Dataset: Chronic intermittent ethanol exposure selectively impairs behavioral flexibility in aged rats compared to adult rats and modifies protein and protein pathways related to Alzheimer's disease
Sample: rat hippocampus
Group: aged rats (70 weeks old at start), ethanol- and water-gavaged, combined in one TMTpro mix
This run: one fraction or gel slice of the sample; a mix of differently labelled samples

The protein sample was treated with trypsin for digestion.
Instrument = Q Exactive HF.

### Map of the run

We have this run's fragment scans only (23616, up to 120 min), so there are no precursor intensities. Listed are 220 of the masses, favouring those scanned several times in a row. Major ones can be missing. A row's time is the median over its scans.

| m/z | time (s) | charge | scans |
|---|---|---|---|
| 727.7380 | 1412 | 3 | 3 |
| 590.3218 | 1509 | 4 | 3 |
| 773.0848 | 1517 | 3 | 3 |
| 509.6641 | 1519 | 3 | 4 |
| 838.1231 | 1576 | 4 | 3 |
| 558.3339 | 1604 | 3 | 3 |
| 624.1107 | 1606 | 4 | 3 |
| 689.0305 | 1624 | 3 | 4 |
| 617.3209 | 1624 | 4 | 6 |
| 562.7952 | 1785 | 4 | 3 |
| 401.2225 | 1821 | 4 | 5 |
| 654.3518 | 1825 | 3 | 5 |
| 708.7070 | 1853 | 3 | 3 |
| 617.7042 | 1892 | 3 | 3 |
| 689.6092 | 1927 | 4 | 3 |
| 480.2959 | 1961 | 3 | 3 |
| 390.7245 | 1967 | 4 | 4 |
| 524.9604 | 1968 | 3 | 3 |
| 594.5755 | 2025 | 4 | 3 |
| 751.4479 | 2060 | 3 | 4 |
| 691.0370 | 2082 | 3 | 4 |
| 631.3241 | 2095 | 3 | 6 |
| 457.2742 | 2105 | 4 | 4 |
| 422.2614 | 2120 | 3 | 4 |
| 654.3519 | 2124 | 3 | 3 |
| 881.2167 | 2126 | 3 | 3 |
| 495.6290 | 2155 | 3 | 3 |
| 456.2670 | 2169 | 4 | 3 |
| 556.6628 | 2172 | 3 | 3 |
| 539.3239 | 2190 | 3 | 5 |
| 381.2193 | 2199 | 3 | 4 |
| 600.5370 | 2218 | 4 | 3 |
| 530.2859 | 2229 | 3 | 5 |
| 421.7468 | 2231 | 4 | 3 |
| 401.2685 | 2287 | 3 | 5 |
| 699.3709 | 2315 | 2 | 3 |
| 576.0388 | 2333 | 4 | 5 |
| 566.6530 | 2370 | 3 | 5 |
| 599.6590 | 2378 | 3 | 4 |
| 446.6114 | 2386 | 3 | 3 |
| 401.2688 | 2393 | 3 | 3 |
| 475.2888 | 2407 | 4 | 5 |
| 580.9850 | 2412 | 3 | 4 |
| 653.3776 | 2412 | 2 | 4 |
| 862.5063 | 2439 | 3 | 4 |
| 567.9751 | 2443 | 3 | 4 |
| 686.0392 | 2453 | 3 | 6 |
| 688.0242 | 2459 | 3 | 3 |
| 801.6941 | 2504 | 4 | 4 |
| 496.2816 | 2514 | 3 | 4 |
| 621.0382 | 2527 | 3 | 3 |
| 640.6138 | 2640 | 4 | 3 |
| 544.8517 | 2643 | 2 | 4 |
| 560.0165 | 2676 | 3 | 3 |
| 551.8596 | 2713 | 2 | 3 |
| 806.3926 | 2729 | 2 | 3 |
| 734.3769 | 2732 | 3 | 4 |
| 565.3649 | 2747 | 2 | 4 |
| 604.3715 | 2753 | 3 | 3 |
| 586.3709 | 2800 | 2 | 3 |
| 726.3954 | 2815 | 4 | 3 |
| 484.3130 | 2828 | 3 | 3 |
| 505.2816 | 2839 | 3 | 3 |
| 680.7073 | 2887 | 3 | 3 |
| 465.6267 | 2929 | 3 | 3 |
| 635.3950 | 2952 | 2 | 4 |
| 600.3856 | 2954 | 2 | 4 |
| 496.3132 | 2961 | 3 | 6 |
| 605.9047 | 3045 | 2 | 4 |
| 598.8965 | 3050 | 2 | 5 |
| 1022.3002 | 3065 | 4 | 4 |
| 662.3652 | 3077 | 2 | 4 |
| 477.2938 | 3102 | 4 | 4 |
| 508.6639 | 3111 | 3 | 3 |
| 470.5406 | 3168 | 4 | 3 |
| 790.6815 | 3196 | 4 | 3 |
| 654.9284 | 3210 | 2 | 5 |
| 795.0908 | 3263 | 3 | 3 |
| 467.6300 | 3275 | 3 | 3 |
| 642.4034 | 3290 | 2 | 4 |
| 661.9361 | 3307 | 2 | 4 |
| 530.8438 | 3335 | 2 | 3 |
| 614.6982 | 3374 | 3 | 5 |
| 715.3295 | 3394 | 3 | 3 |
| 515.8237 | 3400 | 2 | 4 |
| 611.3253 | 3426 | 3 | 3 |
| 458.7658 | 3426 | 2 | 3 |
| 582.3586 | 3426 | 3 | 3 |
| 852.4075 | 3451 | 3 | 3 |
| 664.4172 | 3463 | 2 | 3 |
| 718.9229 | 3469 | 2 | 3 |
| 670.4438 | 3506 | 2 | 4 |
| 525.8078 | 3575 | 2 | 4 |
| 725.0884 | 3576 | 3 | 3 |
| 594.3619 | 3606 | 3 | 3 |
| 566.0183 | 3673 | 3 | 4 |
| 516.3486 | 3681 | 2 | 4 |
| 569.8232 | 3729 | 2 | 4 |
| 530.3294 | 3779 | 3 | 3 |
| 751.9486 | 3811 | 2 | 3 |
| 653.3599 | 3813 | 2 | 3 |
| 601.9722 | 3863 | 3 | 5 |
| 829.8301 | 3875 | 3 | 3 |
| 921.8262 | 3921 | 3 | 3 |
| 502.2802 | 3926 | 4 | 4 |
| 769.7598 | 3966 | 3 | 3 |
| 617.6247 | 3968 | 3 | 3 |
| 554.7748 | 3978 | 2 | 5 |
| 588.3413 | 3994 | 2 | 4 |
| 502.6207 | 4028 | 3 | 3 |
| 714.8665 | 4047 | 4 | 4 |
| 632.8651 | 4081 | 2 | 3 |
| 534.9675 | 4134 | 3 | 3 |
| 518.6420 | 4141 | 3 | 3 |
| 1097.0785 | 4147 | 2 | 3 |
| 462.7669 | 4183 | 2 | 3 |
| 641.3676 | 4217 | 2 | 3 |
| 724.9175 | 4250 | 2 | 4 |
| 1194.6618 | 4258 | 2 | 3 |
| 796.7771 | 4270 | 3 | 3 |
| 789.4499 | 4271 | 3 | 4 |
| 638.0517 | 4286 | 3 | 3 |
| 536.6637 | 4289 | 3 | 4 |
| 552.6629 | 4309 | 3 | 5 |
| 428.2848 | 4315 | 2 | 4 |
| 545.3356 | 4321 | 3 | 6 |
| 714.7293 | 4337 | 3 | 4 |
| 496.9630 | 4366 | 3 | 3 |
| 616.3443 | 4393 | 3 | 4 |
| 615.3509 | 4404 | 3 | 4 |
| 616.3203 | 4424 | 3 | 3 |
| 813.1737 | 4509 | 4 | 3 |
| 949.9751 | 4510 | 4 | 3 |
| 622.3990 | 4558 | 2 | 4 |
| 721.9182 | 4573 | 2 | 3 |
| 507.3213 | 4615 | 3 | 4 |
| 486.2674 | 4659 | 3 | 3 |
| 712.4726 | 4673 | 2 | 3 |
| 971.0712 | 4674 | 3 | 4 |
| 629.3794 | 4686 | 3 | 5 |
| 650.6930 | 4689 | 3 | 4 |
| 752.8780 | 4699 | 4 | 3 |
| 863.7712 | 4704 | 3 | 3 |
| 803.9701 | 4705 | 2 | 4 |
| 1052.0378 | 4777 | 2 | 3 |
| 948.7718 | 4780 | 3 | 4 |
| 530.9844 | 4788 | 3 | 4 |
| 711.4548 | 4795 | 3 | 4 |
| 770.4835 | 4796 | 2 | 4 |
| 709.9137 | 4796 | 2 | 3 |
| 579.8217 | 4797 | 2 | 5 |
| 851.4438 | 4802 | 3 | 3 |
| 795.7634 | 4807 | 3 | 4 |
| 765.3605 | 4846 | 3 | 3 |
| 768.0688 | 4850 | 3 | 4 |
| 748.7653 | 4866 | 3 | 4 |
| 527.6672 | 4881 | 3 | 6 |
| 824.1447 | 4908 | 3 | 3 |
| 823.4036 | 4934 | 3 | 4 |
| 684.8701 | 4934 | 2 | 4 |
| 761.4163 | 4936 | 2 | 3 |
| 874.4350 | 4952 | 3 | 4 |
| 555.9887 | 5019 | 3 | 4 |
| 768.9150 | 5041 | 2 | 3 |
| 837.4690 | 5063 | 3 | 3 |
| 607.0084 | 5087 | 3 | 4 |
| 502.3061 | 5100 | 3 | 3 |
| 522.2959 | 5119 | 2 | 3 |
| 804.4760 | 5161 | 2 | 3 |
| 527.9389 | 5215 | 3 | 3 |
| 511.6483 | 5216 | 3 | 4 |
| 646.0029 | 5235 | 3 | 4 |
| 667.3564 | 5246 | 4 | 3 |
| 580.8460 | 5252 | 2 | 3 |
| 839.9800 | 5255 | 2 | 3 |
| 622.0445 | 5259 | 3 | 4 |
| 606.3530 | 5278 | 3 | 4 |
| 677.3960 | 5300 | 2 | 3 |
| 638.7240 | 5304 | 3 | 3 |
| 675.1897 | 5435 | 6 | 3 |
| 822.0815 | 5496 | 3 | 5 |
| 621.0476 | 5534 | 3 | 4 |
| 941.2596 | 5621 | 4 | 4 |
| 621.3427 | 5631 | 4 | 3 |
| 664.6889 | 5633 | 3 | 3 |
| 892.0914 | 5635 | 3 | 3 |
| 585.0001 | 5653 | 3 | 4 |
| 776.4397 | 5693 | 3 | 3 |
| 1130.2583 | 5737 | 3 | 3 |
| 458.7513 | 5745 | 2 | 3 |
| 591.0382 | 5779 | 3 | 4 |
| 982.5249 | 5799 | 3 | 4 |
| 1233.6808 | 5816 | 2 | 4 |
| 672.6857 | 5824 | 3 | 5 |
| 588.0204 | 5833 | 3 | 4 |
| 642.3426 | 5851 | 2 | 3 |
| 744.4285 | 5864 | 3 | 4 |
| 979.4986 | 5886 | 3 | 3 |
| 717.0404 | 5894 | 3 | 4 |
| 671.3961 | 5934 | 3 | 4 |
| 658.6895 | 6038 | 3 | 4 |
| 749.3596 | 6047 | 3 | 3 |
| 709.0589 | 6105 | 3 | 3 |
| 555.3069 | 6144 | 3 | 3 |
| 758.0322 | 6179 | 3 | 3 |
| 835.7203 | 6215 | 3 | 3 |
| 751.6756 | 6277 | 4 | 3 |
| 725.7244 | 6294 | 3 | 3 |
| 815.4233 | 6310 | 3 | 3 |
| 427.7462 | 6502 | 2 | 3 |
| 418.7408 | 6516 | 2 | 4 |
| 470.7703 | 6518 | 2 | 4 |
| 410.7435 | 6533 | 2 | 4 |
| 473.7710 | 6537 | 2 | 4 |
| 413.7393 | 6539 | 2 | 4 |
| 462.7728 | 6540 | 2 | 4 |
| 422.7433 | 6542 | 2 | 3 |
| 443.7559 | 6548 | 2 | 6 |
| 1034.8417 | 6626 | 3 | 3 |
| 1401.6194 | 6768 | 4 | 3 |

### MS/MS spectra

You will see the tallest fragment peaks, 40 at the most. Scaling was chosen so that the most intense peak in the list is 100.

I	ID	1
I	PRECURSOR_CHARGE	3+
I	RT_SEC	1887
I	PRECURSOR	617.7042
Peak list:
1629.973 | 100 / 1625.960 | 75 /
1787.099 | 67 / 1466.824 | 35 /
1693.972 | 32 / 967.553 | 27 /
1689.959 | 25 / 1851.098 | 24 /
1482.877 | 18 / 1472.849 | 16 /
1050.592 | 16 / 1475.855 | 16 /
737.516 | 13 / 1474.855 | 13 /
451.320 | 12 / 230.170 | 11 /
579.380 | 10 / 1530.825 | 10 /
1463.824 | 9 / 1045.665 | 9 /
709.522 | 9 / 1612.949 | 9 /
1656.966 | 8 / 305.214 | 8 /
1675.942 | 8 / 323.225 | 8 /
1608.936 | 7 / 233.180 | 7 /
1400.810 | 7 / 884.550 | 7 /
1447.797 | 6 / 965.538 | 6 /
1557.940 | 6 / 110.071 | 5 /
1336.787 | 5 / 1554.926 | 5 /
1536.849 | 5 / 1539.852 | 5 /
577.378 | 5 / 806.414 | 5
Hits:
1. (tmtpro)-K(tmtpro)M(ox)PQYQK(tmtpro): very likely
Source protein: Syntaxin-binding protein 1 (Stxbp1, P61765) (or a close relative)
Fragment matches: 451.320 y1 +K(tmtpro); 579.380 y2 +Q; 967.553 y5 +PQY; 737.516 b1 +(tmtpro)-K(tmtpro); 884.550 b2 +M(ox); 1050.592 y6-CH4SO; 1045.665 b4-CH4SO; 1336.787 b6-CH4SO; 709.522 a1; 1851.098 p; 305.214 intact tag

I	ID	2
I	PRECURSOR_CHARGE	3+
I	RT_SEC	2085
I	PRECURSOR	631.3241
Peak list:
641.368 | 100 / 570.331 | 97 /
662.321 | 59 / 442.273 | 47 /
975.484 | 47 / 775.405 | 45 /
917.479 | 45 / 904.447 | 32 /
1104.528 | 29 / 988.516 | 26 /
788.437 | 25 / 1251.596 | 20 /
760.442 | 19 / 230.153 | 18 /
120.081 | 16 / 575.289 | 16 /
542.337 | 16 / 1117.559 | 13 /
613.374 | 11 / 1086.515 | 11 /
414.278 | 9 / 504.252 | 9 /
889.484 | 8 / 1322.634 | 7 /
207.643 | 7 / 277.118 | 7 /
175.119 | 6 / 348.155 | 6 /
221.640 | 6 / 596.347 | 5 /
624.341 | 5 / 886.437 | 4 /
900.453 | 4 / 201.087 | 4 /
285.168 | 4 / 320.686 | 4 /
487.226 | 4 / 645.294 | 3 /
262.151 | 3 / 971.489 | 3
Hits:
1. (tmtpro)-HQAFEAELSANQSR: near certain
Source protein: Spectrin alpha chain, non-erythrocytic 1 (Sptan1, P16086)
Fragment matches: 175.119 y1 +R; 262.151 y2 +S; 504.252 y4 +NQ; 575.289 y5 +A; 662.321 y6 +S; 775.405 y7 +L; 904.447 y8 +E; 975.484 y9 +A; 1104.528 y10 +E; 1251.596 y11 +F; 1322.634 y12 +A; 442.273 b1 +(tmtpro)-H; 221.640 b1^2+; 570.331 b2 +Q; 641.368 b3 +A; 788.437 b4 +F; 917.479 b5 +E; 988.516 b6 +A; 1117.559 b7 +E; 487.226 y4-NH3; 645.294 y6-NH3; 886.437 y8-H2O; 1086.515 y10-H2O; 624.341 b3-NH3; 900.453 b5-NH3; 971.489 b6-NH3; 414.278 a1; 542.337 a2; 613.374 a3; 760.442 a4; 889.484 a5; 201.087 int EA; 277.118 int FE; 348.155 int AFE; 120.081 F immonium

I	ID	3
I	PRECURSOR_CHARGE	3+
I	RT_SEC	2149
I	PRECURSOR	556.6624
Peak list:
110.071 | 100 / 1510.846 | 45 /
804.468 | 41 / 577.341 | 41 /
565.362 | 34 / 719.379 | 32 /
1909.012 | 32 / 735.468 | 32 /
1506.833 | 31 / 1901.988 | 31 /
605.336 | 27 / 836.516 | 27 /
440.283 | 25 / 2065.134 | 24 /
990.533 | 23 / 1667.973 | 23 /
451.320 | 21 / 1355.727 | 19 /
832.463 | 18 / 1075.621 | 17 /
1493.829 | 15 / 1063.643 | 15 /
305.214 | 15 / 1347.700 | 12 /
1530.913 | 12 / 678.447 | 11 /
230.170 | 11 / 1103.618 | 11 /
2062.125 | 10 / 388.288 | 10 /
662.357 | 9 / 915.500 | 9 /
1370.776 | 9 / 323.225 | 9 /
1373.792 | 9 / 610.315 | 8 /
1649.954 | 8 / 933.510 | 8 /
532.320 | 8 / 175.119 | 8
Hits:
1. (tmtpro)-HYGGLTGLNK(tmtpro): near certain
Source protein: Phosphoglycerate mutase 1 (Pgam1, P25113) (or a close relative)
Fragment matches: 451.320 y1 +K(tmtpro); 565.362 y2 +N; 678.447 y3 +L; 735.468 y4 +G; 836.516 y5 +T; 1063.643 y8 +GGL; 532.320 y8^2+; 605.336 b2 +(tmtpro)-HY; 662.357 b3 +G; 719.379 b4 +G; 832.463 b5 +L; 933.510 b6 +T; 990.533 b7 +G; 1103.618 b8 +L; 915.500 b6-H2O; 577.341 a2; 804.468 a5; 1075.621 a8; 1667.973 p; 110.071 H immonium; 305.214 intact tag

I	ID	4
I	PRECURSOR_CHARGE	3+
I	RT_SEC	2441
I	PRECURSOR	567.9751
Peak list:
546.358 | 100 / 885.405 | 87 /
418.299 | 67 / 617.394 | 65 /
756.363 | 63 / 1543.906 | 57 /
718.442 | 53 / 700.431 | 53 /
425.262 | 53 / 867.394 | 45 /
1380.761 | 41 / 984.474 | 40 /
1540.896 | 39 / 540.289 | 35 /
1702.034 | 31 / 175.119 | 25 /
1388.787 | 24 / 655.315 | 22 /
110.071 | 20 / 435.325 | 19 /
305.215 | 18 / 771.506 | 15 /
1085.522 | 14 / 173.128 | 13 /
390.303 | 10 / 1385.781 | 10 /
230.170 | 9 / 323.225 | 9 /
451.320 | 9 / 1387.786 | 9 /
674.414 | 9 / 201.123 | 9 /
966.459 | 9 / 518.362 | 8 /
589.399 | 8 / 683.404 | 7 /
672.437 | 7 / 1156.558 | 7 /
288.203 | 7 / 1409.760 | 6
Hits:
1. (tmtpro)-LQATVETDDHIR: near certain
Source protein: Lipopolysaccharide-responsive and beige-like anchor protein (Lrba, A0A0G2JYR4)
Fragment matches: 175.119 y1 +R; 288.203 y2 +I; 425.262 y3 +H; 540.289 y4 +D; 655.315 y5 +D; 756.363 y6 +T; 885.405 y7 +E; 984.474 y8 +V; 1085.522 y9 +T; 1156.558 y10 +A; 418.299 b1 +(tmtpro)-L; 546.358 b2 +Q; 617.394 b3 +A; 718.442 b4 +T; 867.394 y7-H2O; 966.459 y8-H2O; 700.431 b4-H2O; 390.303 a1; 518.362 a2; 589.399 a3; 173.128 int TV-CO; 201.123 int TV; 110.071 H immonium; 305.215 intact tag

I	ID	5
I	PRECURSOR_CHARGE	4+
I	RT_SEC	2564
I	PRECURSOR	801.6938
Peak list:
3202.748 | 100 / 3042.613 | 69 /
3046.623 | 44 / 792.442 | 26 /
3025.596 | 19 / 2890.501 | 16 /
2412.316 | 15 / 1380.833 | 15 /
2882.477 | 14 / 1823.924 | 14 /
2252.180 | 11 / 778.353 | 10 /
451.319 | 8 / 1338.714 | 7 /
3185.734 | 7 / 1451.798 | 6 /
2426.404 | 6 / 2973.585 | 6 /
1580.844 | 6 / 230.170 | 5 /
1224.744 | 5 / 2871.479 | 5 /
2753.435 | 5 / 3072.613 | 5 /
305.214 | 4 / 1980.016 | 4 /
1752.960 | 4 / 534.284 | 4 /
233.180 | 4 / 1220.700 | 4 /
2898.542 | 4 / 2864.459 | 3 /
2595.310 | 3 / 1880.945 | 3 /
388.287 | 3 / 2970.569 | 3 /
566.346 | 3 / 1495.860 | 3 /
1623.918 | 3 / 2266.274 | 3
Hits:
1. (tmtpro)-NDEDQK(tmtpro)IEQDGVK(tmtpro)PEDK(tmtpro): near certain
Source protein: Neuromodulin (Gap43, P07936)
Fragment matches: 451.319 y1 +K(tmtpro); 566.346 y2 +D; 792.442 y4 +PE; 1224.744 y5 +K(tmtpro); 1380.833 y7 +GV; 1495.860 y8 +D; 1623.918 y9 +Q; 1752.960 y10 +E; 2426.404 y13 +QK(tmtpro)I; 534.284 b2 +(tmtpro)-ND; 778.353 b4 +ED; 1338.714 b6 +QK(tmtpro); 1451.798 b7 +I; 1580.844 b8 +E; 1823.924 b10 +QD; 1880.945 b11 +G; 1980.016 b12 +V; 2412.316 b13 +K(tmtpro); 2753.435 b16 +PED; 305.214 intact tag

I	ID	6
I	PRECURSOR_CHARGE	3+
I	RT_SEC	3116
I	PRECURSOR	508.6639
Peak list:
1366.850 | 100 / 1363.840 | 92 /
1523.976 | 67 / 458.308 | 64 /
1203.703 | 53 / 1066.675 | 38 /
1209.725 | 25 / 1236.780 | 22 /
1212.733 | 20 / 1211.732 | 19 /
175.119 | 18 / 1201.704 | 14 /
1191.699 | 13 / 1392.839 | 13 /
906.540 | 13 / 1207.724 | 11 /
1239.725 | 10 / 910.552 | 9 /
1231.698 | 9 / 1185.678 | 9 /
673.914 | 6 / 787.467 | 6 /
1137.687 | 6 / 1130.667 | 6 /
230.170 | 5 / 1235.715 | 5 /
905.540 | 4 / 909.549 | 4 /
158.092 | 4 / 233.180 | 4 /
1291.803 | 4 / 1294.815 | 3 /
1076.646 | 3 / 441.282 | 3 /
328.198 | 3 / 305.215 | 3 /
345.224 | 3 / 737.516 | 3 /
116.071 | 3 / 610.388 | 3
Hits:
1. (tmtpro)-K(tmtpro)LTDIGIR: near certain
Source protein: Long-chain specific acyl-CoA dehydrogenase, mitochondrial (Acadl, P15650)
Fragment matches: 175.119 y1 +R; 345.224 y3 +GI; 458.308 y4 +I; 787.467 y7 +LTD; 737.516 b1 +(tmtpro)-K(tmtpro); 1066.675 b4 +LTD; 1236.780 b6 +IG; 158.092 y1-NH3; 328.198 y3-NH3; 441.282 y4-NH3; 1523.976 p; 305.215 intact tag

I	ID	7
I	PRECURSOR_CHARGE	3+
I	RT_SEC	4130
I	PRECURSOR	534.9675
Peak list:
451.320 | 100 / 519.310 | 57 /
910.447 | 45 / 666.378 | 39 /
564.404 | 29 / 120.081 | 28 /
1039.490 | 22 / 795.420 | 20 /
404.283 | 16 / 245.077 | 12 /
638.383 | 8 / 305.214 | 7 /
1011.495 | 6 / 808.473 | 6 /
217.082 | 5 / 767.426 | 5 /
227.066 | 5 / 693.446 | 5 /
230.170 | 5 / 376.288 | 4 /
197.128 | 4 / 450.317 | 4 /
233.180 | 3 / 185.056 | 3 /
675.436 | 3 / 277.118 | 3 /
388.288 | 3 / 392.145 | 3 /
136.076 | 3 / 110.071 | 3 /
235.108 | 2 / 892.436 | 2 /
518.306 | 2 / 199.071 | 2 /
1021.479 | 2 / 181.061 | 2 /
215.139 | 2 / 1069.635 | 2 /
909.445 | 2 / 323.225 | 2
Hits:
1. (tmtpro)-VDFEDEIK(tmtpro): near certain
Source protein: WD repeat-containing protein 48 (Wdr48, A6I3Y0)
Fragment matches: 451.320 y1 +K(tmtpro); 564.404 y2 +I; 693.446 y3 +E; 808.473 y4 +D; 404.283 b1 +(tmtpro)-V; 519.310 b2 +D; 666.378 b3 +F; 795.420 b4 +E; 910.447 b5 +D; 1039.490 b6 +E; 675.436 y3-H2O; 892.436 b5-H2O; 1021.479 b6-H2O; 376.288 a1; 638.383 a3; 767.426 a4; 1011.495 a6; 217.082 int ED-CO; 227.066 int ED-H2O; 245.077 int ED; 277.118 int FE; 392.145 int DFE; 120.081 F immonium; 305.214 intact tag

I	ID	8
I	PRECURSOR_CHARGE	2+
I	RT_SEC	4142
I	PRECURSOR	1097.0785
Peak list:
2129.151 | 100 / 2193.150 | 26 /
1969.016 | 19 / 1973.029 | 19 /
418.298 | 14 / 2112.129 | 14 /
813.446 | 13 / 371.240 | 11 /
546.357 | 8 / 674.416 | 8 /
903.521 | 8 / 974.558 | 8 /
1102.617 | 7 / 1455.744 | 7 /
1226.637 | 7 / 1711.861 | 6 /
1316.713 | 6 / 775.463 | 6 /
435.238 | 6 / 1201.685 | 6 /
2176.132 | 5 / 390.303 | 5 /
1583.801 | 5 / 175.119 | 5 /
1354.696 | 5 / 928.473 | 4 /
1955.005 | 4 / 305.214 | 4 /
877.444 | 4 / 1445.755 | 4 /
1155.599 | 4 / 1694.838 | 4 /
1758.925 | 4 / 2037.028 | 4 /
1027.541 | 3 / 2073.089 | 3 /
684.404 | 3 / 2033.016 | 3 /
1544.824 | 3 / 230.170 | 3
Hits:
1. (tmtpro)-LQQTQAQVDEVVDIM(ox)R: near certain
Source protein: Vesicle-associated membrane protein 2 (Vamp2, P63045)
Fragment matches: 175.119 y1 +R; 435.238 y3 +IM(ox); 877.444 y7; 418.298 b1 +(tmtpro)-L; 546.357 b2 +Q; 674.416 b3 +Q; 775.463 b4 +T; 903.521 b5 +Q; 974.558 b6 +A; 1102.617 b7 +Q; 1201.685 b8 +V; 1316.713 b9 +D; 1445.755 b10 +E; 1544.824 b11 +V; 1758.925 b13 +VD; 371.240 y3-CH4SO; 684.404 y6-CH4SO; 813.446 y7-CH4SO; 928.473 y8-CH4SO; 1027.541 y9-CH4SO; 1155.599 y10-CH4SO; 1226.637 y11-CH4SO; 1354.696 y12-CH4SO; 1455.744 y13-CH4SO; 1583.801 y14-CH4SO; 1711.861 y15-CH4SO; 390.303 a1; 2193.150 p; 305.214 intact tag

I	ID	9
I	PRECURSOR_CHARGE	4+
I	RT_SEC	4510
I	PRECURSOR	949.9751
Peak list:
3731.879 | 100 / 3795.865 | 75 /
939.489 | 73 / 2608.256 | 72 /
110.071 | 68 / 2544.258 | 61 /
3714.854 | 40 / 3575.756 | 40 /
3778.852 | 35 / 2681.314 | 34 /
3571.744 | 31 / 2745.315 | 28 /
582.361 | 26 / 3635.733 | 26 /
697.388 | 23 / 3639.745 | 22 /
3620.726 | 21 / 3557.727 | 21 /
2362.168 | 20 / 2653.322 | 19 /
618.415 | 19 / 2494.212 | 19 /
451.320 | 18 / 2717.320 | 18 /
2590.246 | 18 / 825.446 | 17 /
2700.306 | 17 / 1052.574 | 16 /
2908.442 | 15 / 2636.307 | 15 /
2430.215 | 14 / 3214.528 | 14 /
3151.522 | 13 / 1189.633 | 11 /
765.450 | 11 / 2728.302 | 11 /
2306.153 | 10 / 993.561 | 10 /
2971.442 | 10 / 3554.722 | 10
Hits:
1. (tmtpro)-TLVM(ox)LDEQGEQLDRVEEGMNHINQDMK(tmtpro): very likely
Source protein: a variant or close relative of Synaptosomal-associated protein 25 (Snap25, P60881)
Fragment matches: 451.320 y1 +K(tmtpro); 582.361 y2 +M; 697.388 y3 +D; 825.446 y4 +Q; 939.489 y5 +N; 1052.574 y6 +I; 1189.633 y7 +H; 618.415 b3 +(tmtpro)-TLV; 765.450 b4 +M(ox); 993.561 b6 +LD; 2306.153 b17; 2494.212 b19 +GM; 2608.256 b20 +N; 2745.315 b21 +H; 3214.528 y25-CH4SO; 2430.215 b19-CH4SO; 2544.258 b20-CH4SO; 2590.246 b20-H2O; 2681.314 b21-CH4SO; 2728.302 b21-NH3; 2908.442 b23-CH4SO; 3151.522 b25-CH4SO; 2717.320 a21; 110.071 H immonium

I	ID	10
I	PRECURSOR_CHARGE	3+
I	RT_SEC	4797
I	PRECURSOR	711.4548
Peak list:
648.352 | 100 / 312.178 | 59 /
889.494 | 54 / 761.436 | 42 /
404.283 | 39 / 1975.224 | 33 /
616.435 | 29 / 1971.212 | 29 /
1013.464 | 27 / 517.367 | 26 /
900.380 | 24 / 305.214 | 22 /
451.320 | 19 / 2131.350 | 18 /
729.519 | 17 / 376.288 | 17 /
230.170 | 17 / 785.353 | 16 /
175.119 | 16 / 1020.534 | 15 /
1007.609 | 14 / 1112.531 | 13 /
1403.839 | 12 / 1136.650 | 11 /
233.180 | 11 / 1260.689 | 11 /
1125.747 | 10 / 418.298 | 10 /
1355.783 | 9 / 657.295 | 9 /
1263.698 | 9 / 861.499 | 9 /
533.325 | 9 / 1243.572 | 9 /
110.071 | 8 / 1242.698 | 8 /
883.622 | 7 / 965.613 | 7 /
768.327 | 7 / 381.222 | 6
Hits:
1. (tmtpro)-VLVLYDEIK(tmtpro)K(tmtpro): near certain
Source protein: ADP/ATP translocase 1 (Slc25a4, Q05962) (or a close relative)
Fragment matches: 451.320 y1 +K(tmtpro); 883.622 y2 +K(tmtpro); 1125.747 y4 +EI; 1403.839 y6 +YD; 404.283 b1 +(tmtpro)-V; 517.367 b2 +L; 616.435 b3 +V; 729.519 b4 +L; 1007.609 b6 +YD; 1136.650 b7 +E; 376.288 a1; 305.214 intact tag

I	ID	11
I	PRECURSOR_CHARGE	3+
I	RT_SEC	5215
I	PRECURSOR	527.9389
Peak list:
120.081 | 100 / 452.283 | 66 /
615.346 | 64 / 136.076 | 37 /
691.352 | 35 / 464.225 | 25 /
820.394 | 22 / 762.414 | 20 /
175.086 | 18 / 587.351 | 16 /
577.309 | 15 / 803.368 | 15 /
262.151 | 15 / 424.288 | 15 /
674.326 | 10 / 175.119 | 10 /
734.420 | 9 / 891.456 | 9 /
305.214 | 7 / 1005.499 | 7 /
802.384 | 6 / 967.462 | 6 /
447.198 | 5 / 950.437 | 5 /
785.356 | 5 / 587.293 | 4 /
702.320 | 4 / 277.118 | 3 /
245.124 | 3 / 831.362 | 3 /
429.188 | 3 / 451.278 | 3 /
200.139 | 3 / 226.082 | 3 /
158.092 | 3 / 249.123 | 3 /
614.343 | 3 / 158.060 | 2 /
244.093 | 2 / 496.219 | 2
Hits:
1. (tmtpro)-FYFENLW(ox)SR: very likely
Source protein: Calcium/calmodulin-dependent protein kinase type II subunit alpha (Camk2a, P11275)
Fragment matches: 175.119 y1 +R; 262.151 y2 +S; 464.225 y3 +W(ox); 577.309 y4 +L; 691.352 y5 +N; 820.394 y6 +E; 967.462 y7 +F; 452.283 b1 +(tmtpro)-F; 615.346 b2 +Y; 762.414 b3 +F; 891.456 b4 +E; 1005.499 b5 +N; 158.092 y1-NH3; 245.124 y2-NH3; 447.198 y3-NH3; 674.326 y5-NH3; 802.384 y6-H2O; 803.368 y6-NH3; 950.437 y7-NH3; 424.288 a1; 587.351 a2; 734.420 a3; 226.082 int EN-H2O; 244.093 int EN; 249.123 int FE-CO; 277.118 int FE; 120.081 F immonium; 136.076 Y immonium; 305.214 intact tag

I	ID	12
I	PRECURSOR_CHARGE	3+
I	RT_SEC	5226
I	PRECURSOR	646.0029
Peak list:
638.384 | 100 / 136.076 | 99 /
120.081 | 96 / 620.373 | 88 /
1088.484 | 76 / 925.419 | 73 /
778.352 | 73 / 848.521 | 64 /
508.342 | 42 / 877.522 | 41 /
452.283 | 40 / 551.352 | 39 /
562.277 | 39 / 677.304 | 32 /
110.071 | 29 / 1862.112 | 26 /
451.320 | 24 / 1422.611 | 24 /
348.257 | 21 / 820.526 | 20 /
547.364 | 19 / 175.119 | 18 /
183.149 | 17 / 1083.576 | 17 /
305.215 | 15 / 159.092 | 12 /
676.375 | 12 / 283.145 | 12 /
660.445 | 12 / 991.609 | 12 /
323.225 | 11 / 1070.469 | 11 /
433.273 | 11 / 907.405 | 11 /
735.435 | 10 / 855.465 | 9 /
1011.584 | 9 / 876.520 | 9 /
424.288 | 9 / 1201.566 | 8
Hits:
1. (tmtpro)-FVSPIYFTDC(cam)NLR: near certain
Source protein: Alpha-mannosidase 2C1 (Man2c1, P21139)
Fragment matches: 175.119 y1 +R; 562.277 y4 +C(cam)NL; 677.304 y5 +D; 778.352 y6 +T; 925.419 y7 +F; 1088.484 y8 +Y; 1201.566 y9 +I; 452.283 b1 +(tmtpro)-F; 551.352 b2 +V; 638.384 b3 +S; 735.435 b4 +P; 848.521 b5 +I; 1011.584 b6 +Y; 907.405 y7-H2O; 1070.469 y8-H2O; 620.373 b3-H2O; 424.288 a1; 820.526 a5; 120.081 F immonium; 136.076 Y immonium; 305.215 intact tag

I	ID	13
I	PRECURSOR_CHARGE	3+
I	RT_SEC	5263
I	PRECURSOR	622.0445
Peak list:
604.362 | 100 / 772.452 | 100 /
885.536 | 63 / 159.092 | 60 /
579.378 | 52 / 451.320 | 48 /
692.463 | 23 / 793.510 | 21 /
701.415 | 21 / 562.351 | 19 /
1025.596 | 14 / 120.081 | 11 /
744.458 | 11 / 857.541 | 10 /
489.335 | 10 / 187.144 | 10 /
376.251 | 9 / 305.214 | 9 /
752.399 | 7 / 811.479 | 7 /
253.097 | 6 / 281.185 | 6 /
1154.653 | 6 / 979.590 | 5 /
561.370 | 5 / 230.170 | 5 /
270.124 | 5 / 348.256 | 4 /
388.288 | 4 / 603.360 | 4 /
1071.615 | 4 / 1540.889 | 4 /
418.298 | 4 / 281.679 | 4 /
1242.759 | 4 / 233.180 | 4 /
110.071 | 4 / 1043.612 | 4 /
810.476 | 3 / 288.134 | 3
Hits:
1. (tmtpro)-ALDPALWTIQK(tmtpro): near certain
Source protein: Amine oxidase (Q7TP38)
Fragment matches: 451.320 y1 +K(tmtpro); 579.378 y2 +Q; 692.463 y3 +I; 793.510 y4 +T; 979.590 y5 +W; 376.251 b1 +(tmtpro)-A; 489.335 b2 +L; 604.362 b3 +D; 701.415 b4 +P; 772.452 b5 +A; 885.536 b6 +L; 1071.615 b7 +W; 561.370 y2-H2O; 562.351 y2-NH3; 281.679 y2-NH3^2+; 1242.759 y8-H2O; 1154.653 b8-H2O; 348.256 a1; 744.458 a5; 857.541 a6; 270.124 int WT-H2O; 288.134 int WT; 159.092 W immonium; 305.214 intact tag

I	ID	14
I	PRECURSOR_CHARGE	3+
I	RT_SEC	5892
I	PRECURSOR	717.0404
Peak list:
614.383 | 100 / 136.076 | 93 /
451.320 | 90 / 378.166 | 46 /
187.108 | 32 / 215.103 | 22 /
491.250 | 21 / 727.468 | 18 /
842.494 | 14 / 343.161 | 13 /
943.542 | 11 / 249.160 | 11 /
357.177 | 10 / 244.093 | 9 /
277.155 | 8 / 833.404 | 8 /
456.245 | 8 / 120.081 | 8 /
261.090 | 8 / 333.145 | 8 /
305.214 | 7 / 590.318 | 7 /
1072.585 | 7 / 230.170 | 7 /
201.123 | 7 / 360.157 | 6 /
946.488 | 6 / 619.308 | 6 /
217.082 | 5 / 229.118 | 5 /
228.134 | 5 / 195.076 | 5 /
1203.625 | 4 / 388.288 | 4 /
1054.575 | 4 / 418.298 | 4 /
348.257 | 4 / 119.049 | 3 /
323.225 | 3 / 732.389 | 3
Hits:
1. DVYIVQDLMETDLYK(tmtpro): near certain
Source protein: Mitogen-activated protein kinase 1 (Mapk1, P63086) (or a close relative)
Fragment matches: 451.320 y1 +K(tmtpro); 614.383 y2 +Y; 727.468 y3 +L; 842.494 y4 +D; 943.542 y5 +T; 1072.585 y6 +E; 1203.625 y7 +M; 215.103 b2 +DV; 378.166 b3 +Y; 491.250 b4 +I; 590.318 b5 +V; 833.404 b7 +QD; 946.488 b8 +L; 1054.575 y6-H2O; 360.157 b3-H2O; 187.108 a2; 201.123 int DL-CO; 217.082 int TD; 228.134 int VQ; 229.118 int DL; 244.093 int QD; 249.160 int YI-CO; 261.090 int ME; 277.155 int YI; 343.161 int VQD; 357.177 int QDL; 456.245 int IVQD; 136.076 Y immonium; 305.214 intact tag

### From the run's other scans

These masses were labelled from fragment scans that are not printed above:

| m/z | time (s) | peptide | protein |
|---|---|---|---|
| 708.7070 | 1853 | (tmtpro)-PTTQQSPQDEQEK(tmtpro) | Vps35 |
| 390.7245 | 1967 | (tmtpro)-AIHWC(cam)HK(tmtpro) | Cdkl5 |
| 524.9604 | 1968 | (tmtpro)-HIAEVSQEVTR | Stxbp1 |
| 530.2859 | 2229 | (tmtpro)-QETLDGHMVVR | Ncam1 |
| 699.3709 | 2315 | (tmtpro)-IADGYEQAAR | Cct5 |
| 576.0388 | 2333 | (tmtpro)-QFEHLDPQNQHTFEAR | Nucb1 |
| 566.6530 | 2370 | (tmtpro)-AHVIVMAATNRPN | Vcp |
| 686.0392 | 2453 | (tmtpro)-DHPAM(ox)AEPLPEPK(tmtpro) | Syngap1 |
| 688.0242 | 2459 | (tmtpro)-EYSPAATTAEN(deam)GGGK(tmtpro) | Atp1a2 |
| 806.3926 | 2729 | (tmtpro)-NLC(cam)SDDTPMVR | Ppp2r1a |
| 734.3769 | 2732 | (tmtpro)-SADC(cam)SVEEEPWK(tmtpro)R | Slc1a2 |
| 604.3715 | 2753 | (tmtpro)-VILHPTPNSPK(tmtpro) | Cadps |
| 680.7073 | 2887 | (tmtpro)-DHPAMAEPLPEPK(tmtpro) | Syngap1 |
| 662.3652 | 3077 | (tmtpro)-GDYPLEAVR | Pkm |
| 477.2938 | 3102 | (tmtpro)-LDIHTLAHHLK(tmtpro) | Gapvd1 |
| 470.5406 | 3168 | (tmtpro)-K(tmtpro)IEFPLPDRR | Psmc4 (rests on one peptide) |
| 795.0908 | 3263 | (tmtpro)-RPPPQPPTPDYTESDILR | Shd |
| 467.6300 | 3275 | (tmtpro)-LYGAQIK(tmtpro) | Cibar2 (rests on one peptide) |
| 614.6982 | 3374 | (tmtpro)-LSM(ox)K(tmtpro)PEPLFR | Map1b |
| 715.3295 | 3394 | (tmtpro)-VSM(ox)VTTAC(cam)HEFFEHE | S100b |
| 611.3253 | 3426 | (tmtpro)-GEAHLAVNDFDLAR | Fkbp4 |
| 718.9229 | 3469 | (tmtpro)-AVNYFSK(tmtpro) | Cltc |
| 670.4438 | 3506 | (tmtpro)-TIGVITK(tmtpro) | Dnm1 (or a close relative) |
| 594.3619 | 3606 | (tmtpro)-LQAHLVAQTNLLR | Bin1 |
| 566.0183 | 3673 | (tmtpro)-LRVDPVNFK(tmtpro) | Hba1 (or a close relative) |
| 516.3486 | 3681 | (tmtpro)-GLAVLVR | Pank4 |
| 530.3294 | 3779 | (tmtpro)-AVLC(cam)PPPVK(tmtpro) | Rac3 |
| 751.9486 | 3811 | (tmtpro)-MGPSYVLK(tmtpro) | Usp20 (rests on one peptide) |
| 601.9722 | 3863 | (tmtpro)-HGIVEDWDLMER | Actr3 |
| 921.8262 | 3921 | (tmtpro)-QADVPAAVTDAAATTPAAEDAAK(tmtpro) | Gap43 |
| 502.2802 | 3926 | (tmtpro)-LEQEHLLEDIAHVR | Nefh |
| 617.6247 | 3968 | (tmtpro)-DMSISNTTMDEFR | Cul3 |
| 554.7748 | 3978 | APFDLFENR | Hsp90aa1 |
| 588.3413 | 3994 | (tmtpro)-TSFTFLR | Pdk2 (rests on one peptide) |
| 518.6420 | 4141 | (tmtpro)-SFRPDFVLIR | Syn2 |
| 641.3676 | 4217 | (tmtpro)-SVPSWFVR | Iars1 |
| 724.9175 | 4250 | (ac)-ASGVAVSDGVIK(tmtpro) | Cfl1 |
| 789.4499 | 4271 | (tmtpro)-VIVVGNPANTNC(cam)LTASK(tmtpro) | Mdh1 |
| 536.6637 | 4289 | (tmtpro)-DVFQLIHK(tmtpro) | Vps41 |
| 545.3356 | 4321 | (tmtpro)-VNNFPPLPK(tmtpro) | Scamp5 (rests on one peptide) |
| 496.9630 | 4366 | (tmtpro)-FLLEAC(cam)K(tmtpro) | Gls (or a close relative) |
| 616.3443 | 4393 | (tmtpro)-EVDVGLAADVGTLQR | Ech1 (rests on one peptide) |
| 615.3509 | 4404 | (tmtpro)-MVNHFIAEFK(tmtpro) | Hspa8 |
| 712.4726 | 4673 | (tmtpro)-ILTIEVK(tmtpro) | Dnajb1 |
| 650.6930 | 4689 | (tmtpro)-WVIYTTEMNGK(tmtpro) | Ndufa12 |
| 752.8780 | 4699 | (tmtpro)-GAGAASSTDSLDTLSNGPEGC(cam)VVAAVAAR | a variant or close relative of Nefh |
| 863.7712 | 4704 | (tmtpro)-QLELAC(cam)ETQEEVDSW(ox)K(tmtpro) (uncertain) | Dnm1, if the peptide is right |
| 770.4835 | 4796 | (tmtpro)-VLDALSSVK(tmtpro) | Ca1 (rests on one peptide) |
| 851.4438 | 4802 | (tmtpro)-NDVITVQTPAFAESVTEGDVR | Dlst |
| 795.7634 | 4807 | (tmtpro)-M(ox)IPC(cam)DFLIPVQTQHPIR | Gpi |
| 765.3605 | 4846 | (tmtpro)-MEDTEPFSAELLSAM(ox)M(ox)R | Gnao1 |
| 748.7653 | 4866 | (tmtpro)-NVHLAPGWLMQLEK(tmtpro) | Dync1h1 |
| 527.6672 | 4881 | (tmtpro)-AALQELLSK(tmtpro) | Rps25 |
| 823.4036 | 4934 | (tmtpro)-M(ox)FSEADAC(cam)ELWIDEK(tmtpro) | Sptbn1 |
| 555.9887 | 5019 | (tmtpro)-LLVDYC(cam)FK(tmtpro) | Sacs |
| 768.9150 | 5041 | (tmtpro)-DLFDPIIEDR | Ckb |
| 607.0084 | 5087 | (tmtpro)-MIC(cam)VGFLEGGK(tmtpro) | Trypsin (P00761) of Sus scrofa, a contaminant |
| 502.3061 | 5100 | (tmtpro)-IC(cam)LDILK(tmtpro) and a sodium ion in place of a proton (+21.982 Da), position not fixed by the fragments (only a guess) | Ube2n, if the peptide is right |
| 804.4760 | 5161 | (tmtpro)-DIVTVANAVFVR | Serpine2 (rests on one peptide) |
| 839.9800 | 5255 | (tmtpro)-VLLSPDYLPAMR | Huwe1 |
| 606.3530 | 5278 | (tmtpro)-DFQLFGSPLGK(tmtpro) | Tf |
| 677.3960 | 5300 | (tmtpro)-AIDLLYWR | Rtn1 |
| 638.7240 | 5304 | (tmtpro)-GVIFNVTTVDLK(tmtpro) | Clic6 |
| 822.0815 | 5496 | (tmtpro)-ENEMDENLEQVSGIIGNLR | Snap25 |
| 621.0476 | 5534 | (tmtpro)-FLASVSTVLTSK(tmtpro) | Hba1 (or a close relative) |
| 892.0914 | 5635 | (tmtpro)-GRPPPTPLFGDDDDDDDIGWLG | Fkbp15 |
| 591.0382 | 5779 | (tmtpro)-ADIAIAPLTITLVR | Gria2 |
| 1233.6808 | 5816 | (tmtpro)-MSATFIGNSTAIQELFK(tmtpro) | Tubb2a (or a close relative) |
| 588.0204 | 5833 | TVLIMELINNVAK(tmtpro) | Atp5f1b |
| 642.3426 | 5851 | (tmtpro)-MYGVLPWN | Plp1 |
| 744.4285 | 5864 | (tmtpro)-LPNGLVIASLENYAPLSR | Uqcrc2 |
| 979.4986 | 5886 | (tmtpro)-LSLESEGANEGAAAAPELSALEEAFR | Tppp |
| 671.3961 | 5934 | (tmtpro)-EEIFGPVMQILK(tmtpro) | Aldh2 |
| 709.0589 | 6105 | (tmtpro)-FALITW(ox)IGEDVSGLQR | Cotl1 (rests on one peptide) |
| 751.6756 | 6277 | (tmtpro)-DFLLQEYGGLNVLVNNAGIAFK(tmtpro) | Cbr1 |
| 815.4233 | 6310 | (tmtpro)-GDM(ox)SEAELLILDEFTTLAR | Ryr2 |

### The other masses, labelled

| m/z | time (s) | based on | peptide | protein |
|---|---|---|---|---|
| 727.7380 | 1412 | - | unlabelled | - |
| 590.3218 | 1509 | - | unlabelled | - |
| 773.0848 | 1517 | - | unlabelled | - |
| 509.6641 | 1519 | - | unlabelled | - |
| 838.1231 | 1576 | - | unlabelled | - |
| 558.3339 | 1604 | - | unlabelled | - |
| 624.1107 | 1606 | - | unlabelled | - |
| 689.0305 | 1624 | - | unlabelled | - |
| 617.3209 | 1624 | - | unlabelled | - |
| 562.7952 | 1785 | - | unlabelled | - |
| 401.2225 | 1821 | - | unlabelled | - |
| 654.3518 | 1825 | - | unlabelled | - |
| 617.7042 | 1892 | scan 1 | (tmtpro)-K(tmtpro)M(ox)PQYQK(tmtpro) | Stxbp1 (or a close relative) |
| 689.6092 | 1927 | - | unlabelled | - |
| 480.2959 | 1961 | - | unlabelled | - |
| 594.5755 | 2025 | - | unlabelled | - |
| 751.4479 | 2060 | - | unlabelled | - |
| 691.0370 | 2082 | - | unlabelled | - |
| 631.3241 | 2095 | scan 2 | (tmtpro)-HQAFEAELSANQSR | Sptan1 |
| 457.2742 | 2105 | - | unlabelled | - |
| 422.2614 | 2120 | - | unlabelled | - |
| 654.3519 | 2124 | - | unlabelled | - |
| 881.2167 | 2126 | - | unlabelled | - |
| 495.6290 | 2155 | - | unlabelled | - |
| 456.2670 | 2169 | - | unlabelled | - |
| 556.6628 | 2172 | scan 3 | (tmtpro)-HYGGLTGLNK(tmtpro) | Pgam1 (or a close relative) |
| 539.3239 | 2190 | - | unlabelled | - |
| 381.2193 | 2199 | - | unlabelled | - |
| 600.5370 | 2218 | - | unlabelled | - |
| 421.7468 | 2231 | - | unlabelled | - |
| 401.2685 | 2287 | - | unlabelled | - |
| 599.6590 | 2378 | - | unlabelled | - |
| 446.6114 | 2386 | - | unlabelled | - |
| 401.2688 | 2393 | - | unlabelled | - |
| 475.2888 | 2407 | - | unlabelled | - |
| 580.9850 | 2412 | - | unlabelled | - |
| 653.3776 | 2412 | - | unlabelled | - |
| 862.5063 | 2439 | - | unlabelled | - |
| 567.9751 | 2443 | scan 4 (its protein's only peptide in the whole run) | (tmtpro)-LQATVETDDHIR | Lrba (rests on one peptide) |
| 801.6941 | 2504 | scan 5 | (tmtpro)-NDEDQK(tmtpro)IEQDGVK(tmtpro)PEDK(tmtpro) | Gap43 |
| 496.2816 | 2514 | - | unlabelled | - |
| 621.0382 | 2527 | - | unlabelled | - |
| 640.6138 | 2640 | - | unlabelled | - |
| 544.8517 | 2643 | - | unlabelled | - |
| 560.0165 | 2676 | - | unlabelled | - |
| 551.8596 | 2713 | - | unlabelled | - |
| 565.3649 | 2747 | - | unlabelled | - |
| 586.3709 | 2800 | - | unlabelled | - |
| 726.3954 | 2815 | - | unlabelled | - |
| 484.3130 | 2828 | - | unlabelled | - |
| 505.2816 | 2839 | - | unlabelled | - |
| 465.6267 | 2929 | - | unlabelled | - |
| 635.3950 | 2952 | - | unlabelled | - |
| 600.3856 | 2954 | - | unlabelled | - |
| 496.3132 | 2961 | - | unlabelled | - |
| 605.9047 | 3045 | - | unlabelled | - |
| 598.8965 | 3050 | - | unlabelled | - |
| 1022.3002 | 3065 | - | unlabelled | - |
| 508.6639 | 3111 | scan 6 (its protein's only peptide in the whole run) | (tmtpro)-K(tmtpro)LTDIGIR | Acadl (rests on one peptide) |
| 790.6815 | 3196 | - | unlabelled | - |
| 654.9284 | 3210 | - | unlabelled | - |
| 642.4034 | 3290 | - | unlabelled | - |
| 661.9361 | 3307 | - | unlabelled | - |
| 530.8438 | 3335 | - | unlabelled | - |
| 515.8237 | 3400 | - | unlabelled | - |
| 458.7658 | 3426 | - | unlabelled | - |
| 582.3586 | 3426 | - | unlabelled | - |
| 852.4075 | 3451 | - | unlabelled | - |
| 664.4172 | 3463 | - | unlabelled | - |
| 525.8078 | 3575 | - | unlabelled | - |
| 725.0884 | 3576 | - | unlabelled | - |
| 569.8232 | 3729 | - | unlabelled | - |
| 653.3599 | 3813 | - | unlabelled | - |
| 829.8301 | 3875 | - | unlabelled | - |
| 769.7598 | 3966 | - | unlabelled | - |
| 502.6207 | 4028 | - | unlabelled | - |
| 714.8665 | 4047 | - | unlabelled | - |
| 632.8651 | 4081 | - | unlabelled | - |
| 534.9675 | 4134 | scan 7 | (tmtpro)-VDFEDEIK(tmtpro) | Wdr48 |
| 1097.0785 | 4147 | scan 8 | (tmtpro)-LQQTQAQVDEVVDIM(ox)R | Vamp2 |
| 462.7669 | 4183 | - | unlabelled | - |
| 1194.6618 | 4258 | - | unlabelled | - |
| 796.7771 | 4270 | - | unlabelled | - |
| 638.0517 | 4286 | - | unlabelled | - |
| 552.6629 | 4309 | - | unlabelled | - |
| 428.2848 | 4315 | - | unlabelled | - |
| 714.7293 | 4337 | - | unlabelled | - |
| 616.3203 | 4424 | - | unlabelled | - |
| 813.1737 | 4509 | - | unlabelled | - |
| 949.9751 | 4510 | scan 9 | (tmtpro)-TLVM(ox)LDEQGEQLDRVEEGMNHINQDMK(tmtpro) | a variant or close relative of Snap25 |
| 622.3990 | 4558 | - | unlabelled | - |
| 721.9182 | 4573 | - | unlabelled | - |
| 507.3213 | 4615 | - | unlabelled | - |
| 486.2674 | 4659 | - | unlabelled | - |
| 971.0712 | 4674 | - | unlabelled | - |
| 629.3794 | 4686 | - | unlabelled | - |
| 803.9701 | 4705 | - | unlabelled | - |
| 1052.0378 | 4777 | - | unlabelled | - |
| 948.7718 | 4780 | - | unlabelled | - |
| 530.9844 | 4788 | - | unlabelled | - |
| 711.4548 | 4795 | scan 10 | (tmtpro)-VLVLYDEIK(tmtpro)K(tmtpro) | Slc25a4 (or a close relative) |
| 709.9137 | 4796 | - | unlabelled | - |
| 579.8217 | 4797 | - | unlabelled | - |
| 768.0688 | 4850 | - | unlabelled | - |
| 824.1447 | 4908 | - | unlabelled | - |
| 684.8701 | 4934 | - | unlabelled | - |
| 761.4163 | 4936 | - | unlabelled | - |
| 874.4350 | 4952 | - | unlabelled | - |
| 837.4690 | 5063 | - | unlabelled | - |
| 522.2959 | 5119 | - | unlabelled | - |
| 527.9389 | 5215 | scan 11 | (tmtpro)-FYFENLW(ox)SR | Camk2a |
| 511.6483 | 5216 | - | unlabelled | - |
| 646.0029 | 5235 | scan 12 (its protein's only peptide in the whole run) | (tmtpro)-FVSPIYFTDC(cam)NLR | Man2c1 (rests on one peptide) |
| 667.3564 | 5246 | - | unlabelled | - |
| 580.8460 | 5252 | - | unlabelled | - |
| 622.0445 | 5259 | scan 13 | (tmtpro)-ALDPALWTIQK(tmtpro) | Amine oxidase (Q7TP38) |
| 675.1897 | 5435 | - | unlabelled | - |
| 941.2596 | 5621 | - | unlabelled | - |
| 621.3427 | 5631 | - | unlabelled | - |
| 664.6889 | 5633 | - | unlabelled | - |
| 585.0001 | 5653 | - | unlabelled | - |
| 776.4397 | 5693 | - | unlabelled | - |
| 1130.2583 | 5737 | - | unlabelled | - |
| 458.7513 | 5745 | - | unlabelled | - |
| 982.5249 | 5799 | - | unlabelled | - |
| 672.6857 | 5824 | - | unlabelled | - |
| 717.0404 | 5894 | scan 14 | DVYIVQDLMETDLYK(tmtpro) | Mapk1 (or a close relative) |
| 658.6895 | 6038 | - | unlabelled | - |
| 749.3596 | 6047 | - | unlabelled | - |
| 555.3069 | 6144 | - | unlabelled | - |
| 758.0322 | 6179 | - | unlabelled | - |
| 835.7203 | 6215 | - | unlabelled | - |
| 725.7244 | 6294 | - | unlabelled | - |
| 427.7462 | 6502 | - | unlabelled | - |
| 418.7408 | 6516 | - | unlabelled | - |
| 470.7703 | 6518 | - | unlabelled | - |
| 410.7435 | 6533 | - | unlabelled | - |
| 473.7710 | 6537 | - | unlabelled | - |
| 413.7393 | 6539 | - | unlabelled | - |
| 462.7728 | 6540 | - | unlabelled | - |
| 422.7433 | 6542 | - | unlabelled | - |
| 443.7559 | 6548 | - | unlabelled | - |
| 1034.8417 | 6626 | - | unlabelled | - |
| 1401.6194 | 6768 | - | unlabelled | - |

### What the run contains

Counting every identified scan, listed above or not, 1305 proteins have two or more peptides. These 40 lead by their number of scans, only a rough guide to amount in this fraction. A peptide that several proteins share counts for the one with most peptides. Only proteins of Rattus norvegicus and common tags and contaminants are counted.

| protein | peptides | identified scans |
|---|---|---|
| Tubulin beta-2A chain (Tubb2a, P85108) | 30 | 63 |
| Spectrin alpha chain, non-erythrocytic 1 (Sptan1, P16086) | 32 | 57 |
| Tubulin alpha-1B chain (Tuba1b, Q6P9V9) (or a close relative) | 20 | 48 |
| Myelin proteolipid protein (Plp1, P60203) | 12 | 44 |
| Microtubule-associated protein 1A (Map1a, P34926) | 31 | 43 |
| Glyceraldehyde-3-phosphate dehydrogenase (Gapdh, P04797) | 12 | 42 |
| Microtubule-associated protein 1B (Map1b, P15205) | 20 | 36 |
| Dynamin-1 (Dnm1, P21575) | 18 | 35 |
| Microtubule-associated protein 2 (Map2, P15146) | 21 | 33 |
| Cytoplasmic dynein 1 heavy chain 1 (Dync1h1, P38650) | 17 | 33 |
| Excitatory amino acid transporter 2 (Slc1a2, P31596) | 10 | 32 |
| Plectin (Plec, P30427) | 21 | 31 |
| Clathrin heavy chain 1 (Cltc, P11442) | 20 | 31 |
| Pyruvate kinase PKM (Pkm, P11980) | 13 | 30 |
| Glucose-6-phosphate isomerase (Gpi, Q6P6V0) | 11 | 30 |
| ATP synthase F(1) complex subunit alpha, mitochondrial (Atp5f1a, P15999) | 8 | 27 |
| Spectrin beta chain (Sptbn1, A6JQC5) | 16 | 26 |
| Synapsin-2 (Syn2, Q63537) | 12 | 26 |
| 14-3-3 protein zeta/delta (Ywhaz, P63102) | 6 | 25 |
| Actin-related protein 3 (Actr3, Q4V7C7) | 9 | 24 |
| Peptidyl-prolyl cis-trans isomerase A (Ppia, P10111) | 5 | 24 |
| Actin, cytoplasmic 1 (Actb, P60711) | 17 | 23 |
| Sodium/potassium-transporting ATPase subunit alpha-3 (Atp1a3, P06687) | 14 | 22 |
| Syntaxin-binding protein 1 (Stxbp1, P61765) | 9 | 22 |
| Neuron-specific calcium-binding protein hippocalcin (Hpca, P84076) | 6 | 22 |
| Neurofilament heavy polypeptide (Nefh, P16884) | 10 | 21 |
| Sarcoplasmic/endoplasmic reticulum calcium ATPase 2 (Atp2a2, P11507) | 6 | 21 |
| V-type proton ATPase catalytic subunit A (Atp6v1a, A0A1W2Q641) | 14 | 19 |
| Ras/Rap GTPase-activating protein SynGAP (Syngap1, Q9QUH6) | 8 | 19 |
| Profilin-1 (Pfn1, P62963) | 4 | 19 |
| Ryanodine receptor 2 (Ryr2, B0LPN4) | 16 | 18 |
| Heat shock cognate 71 kDa protein (Hspa8, P63018) | 13 | 18 |
| Sodium/potassium-transporting ATPase subunit beta-1 (Atp1b1, P07340) | 9 | 18 |
| Synaptosomal-associated protein 25 (Snap25, P60881) | 7 | 18 |
| Synapsin-1 (Syn1, P09951) | 12 | 17 |
| Ankyrin 2 (Ank2, A0A0G2KAS9) | 11 | 17 |
| 14-3-3 protein epsilon (Ywhae, P62260) | 7 | 17 |
| Elongation factor 1-alpha 2 (Eef1a2, P62632) | 7 | 17 |
| Calmodulin-1 (Calm1, P0DP29) | 6 | 16 |
| Succinate dehydrogenase [ubiquinone] flavoprotein subunit, mitochondrial (Sdha, Q920L2) | 6 | 16 |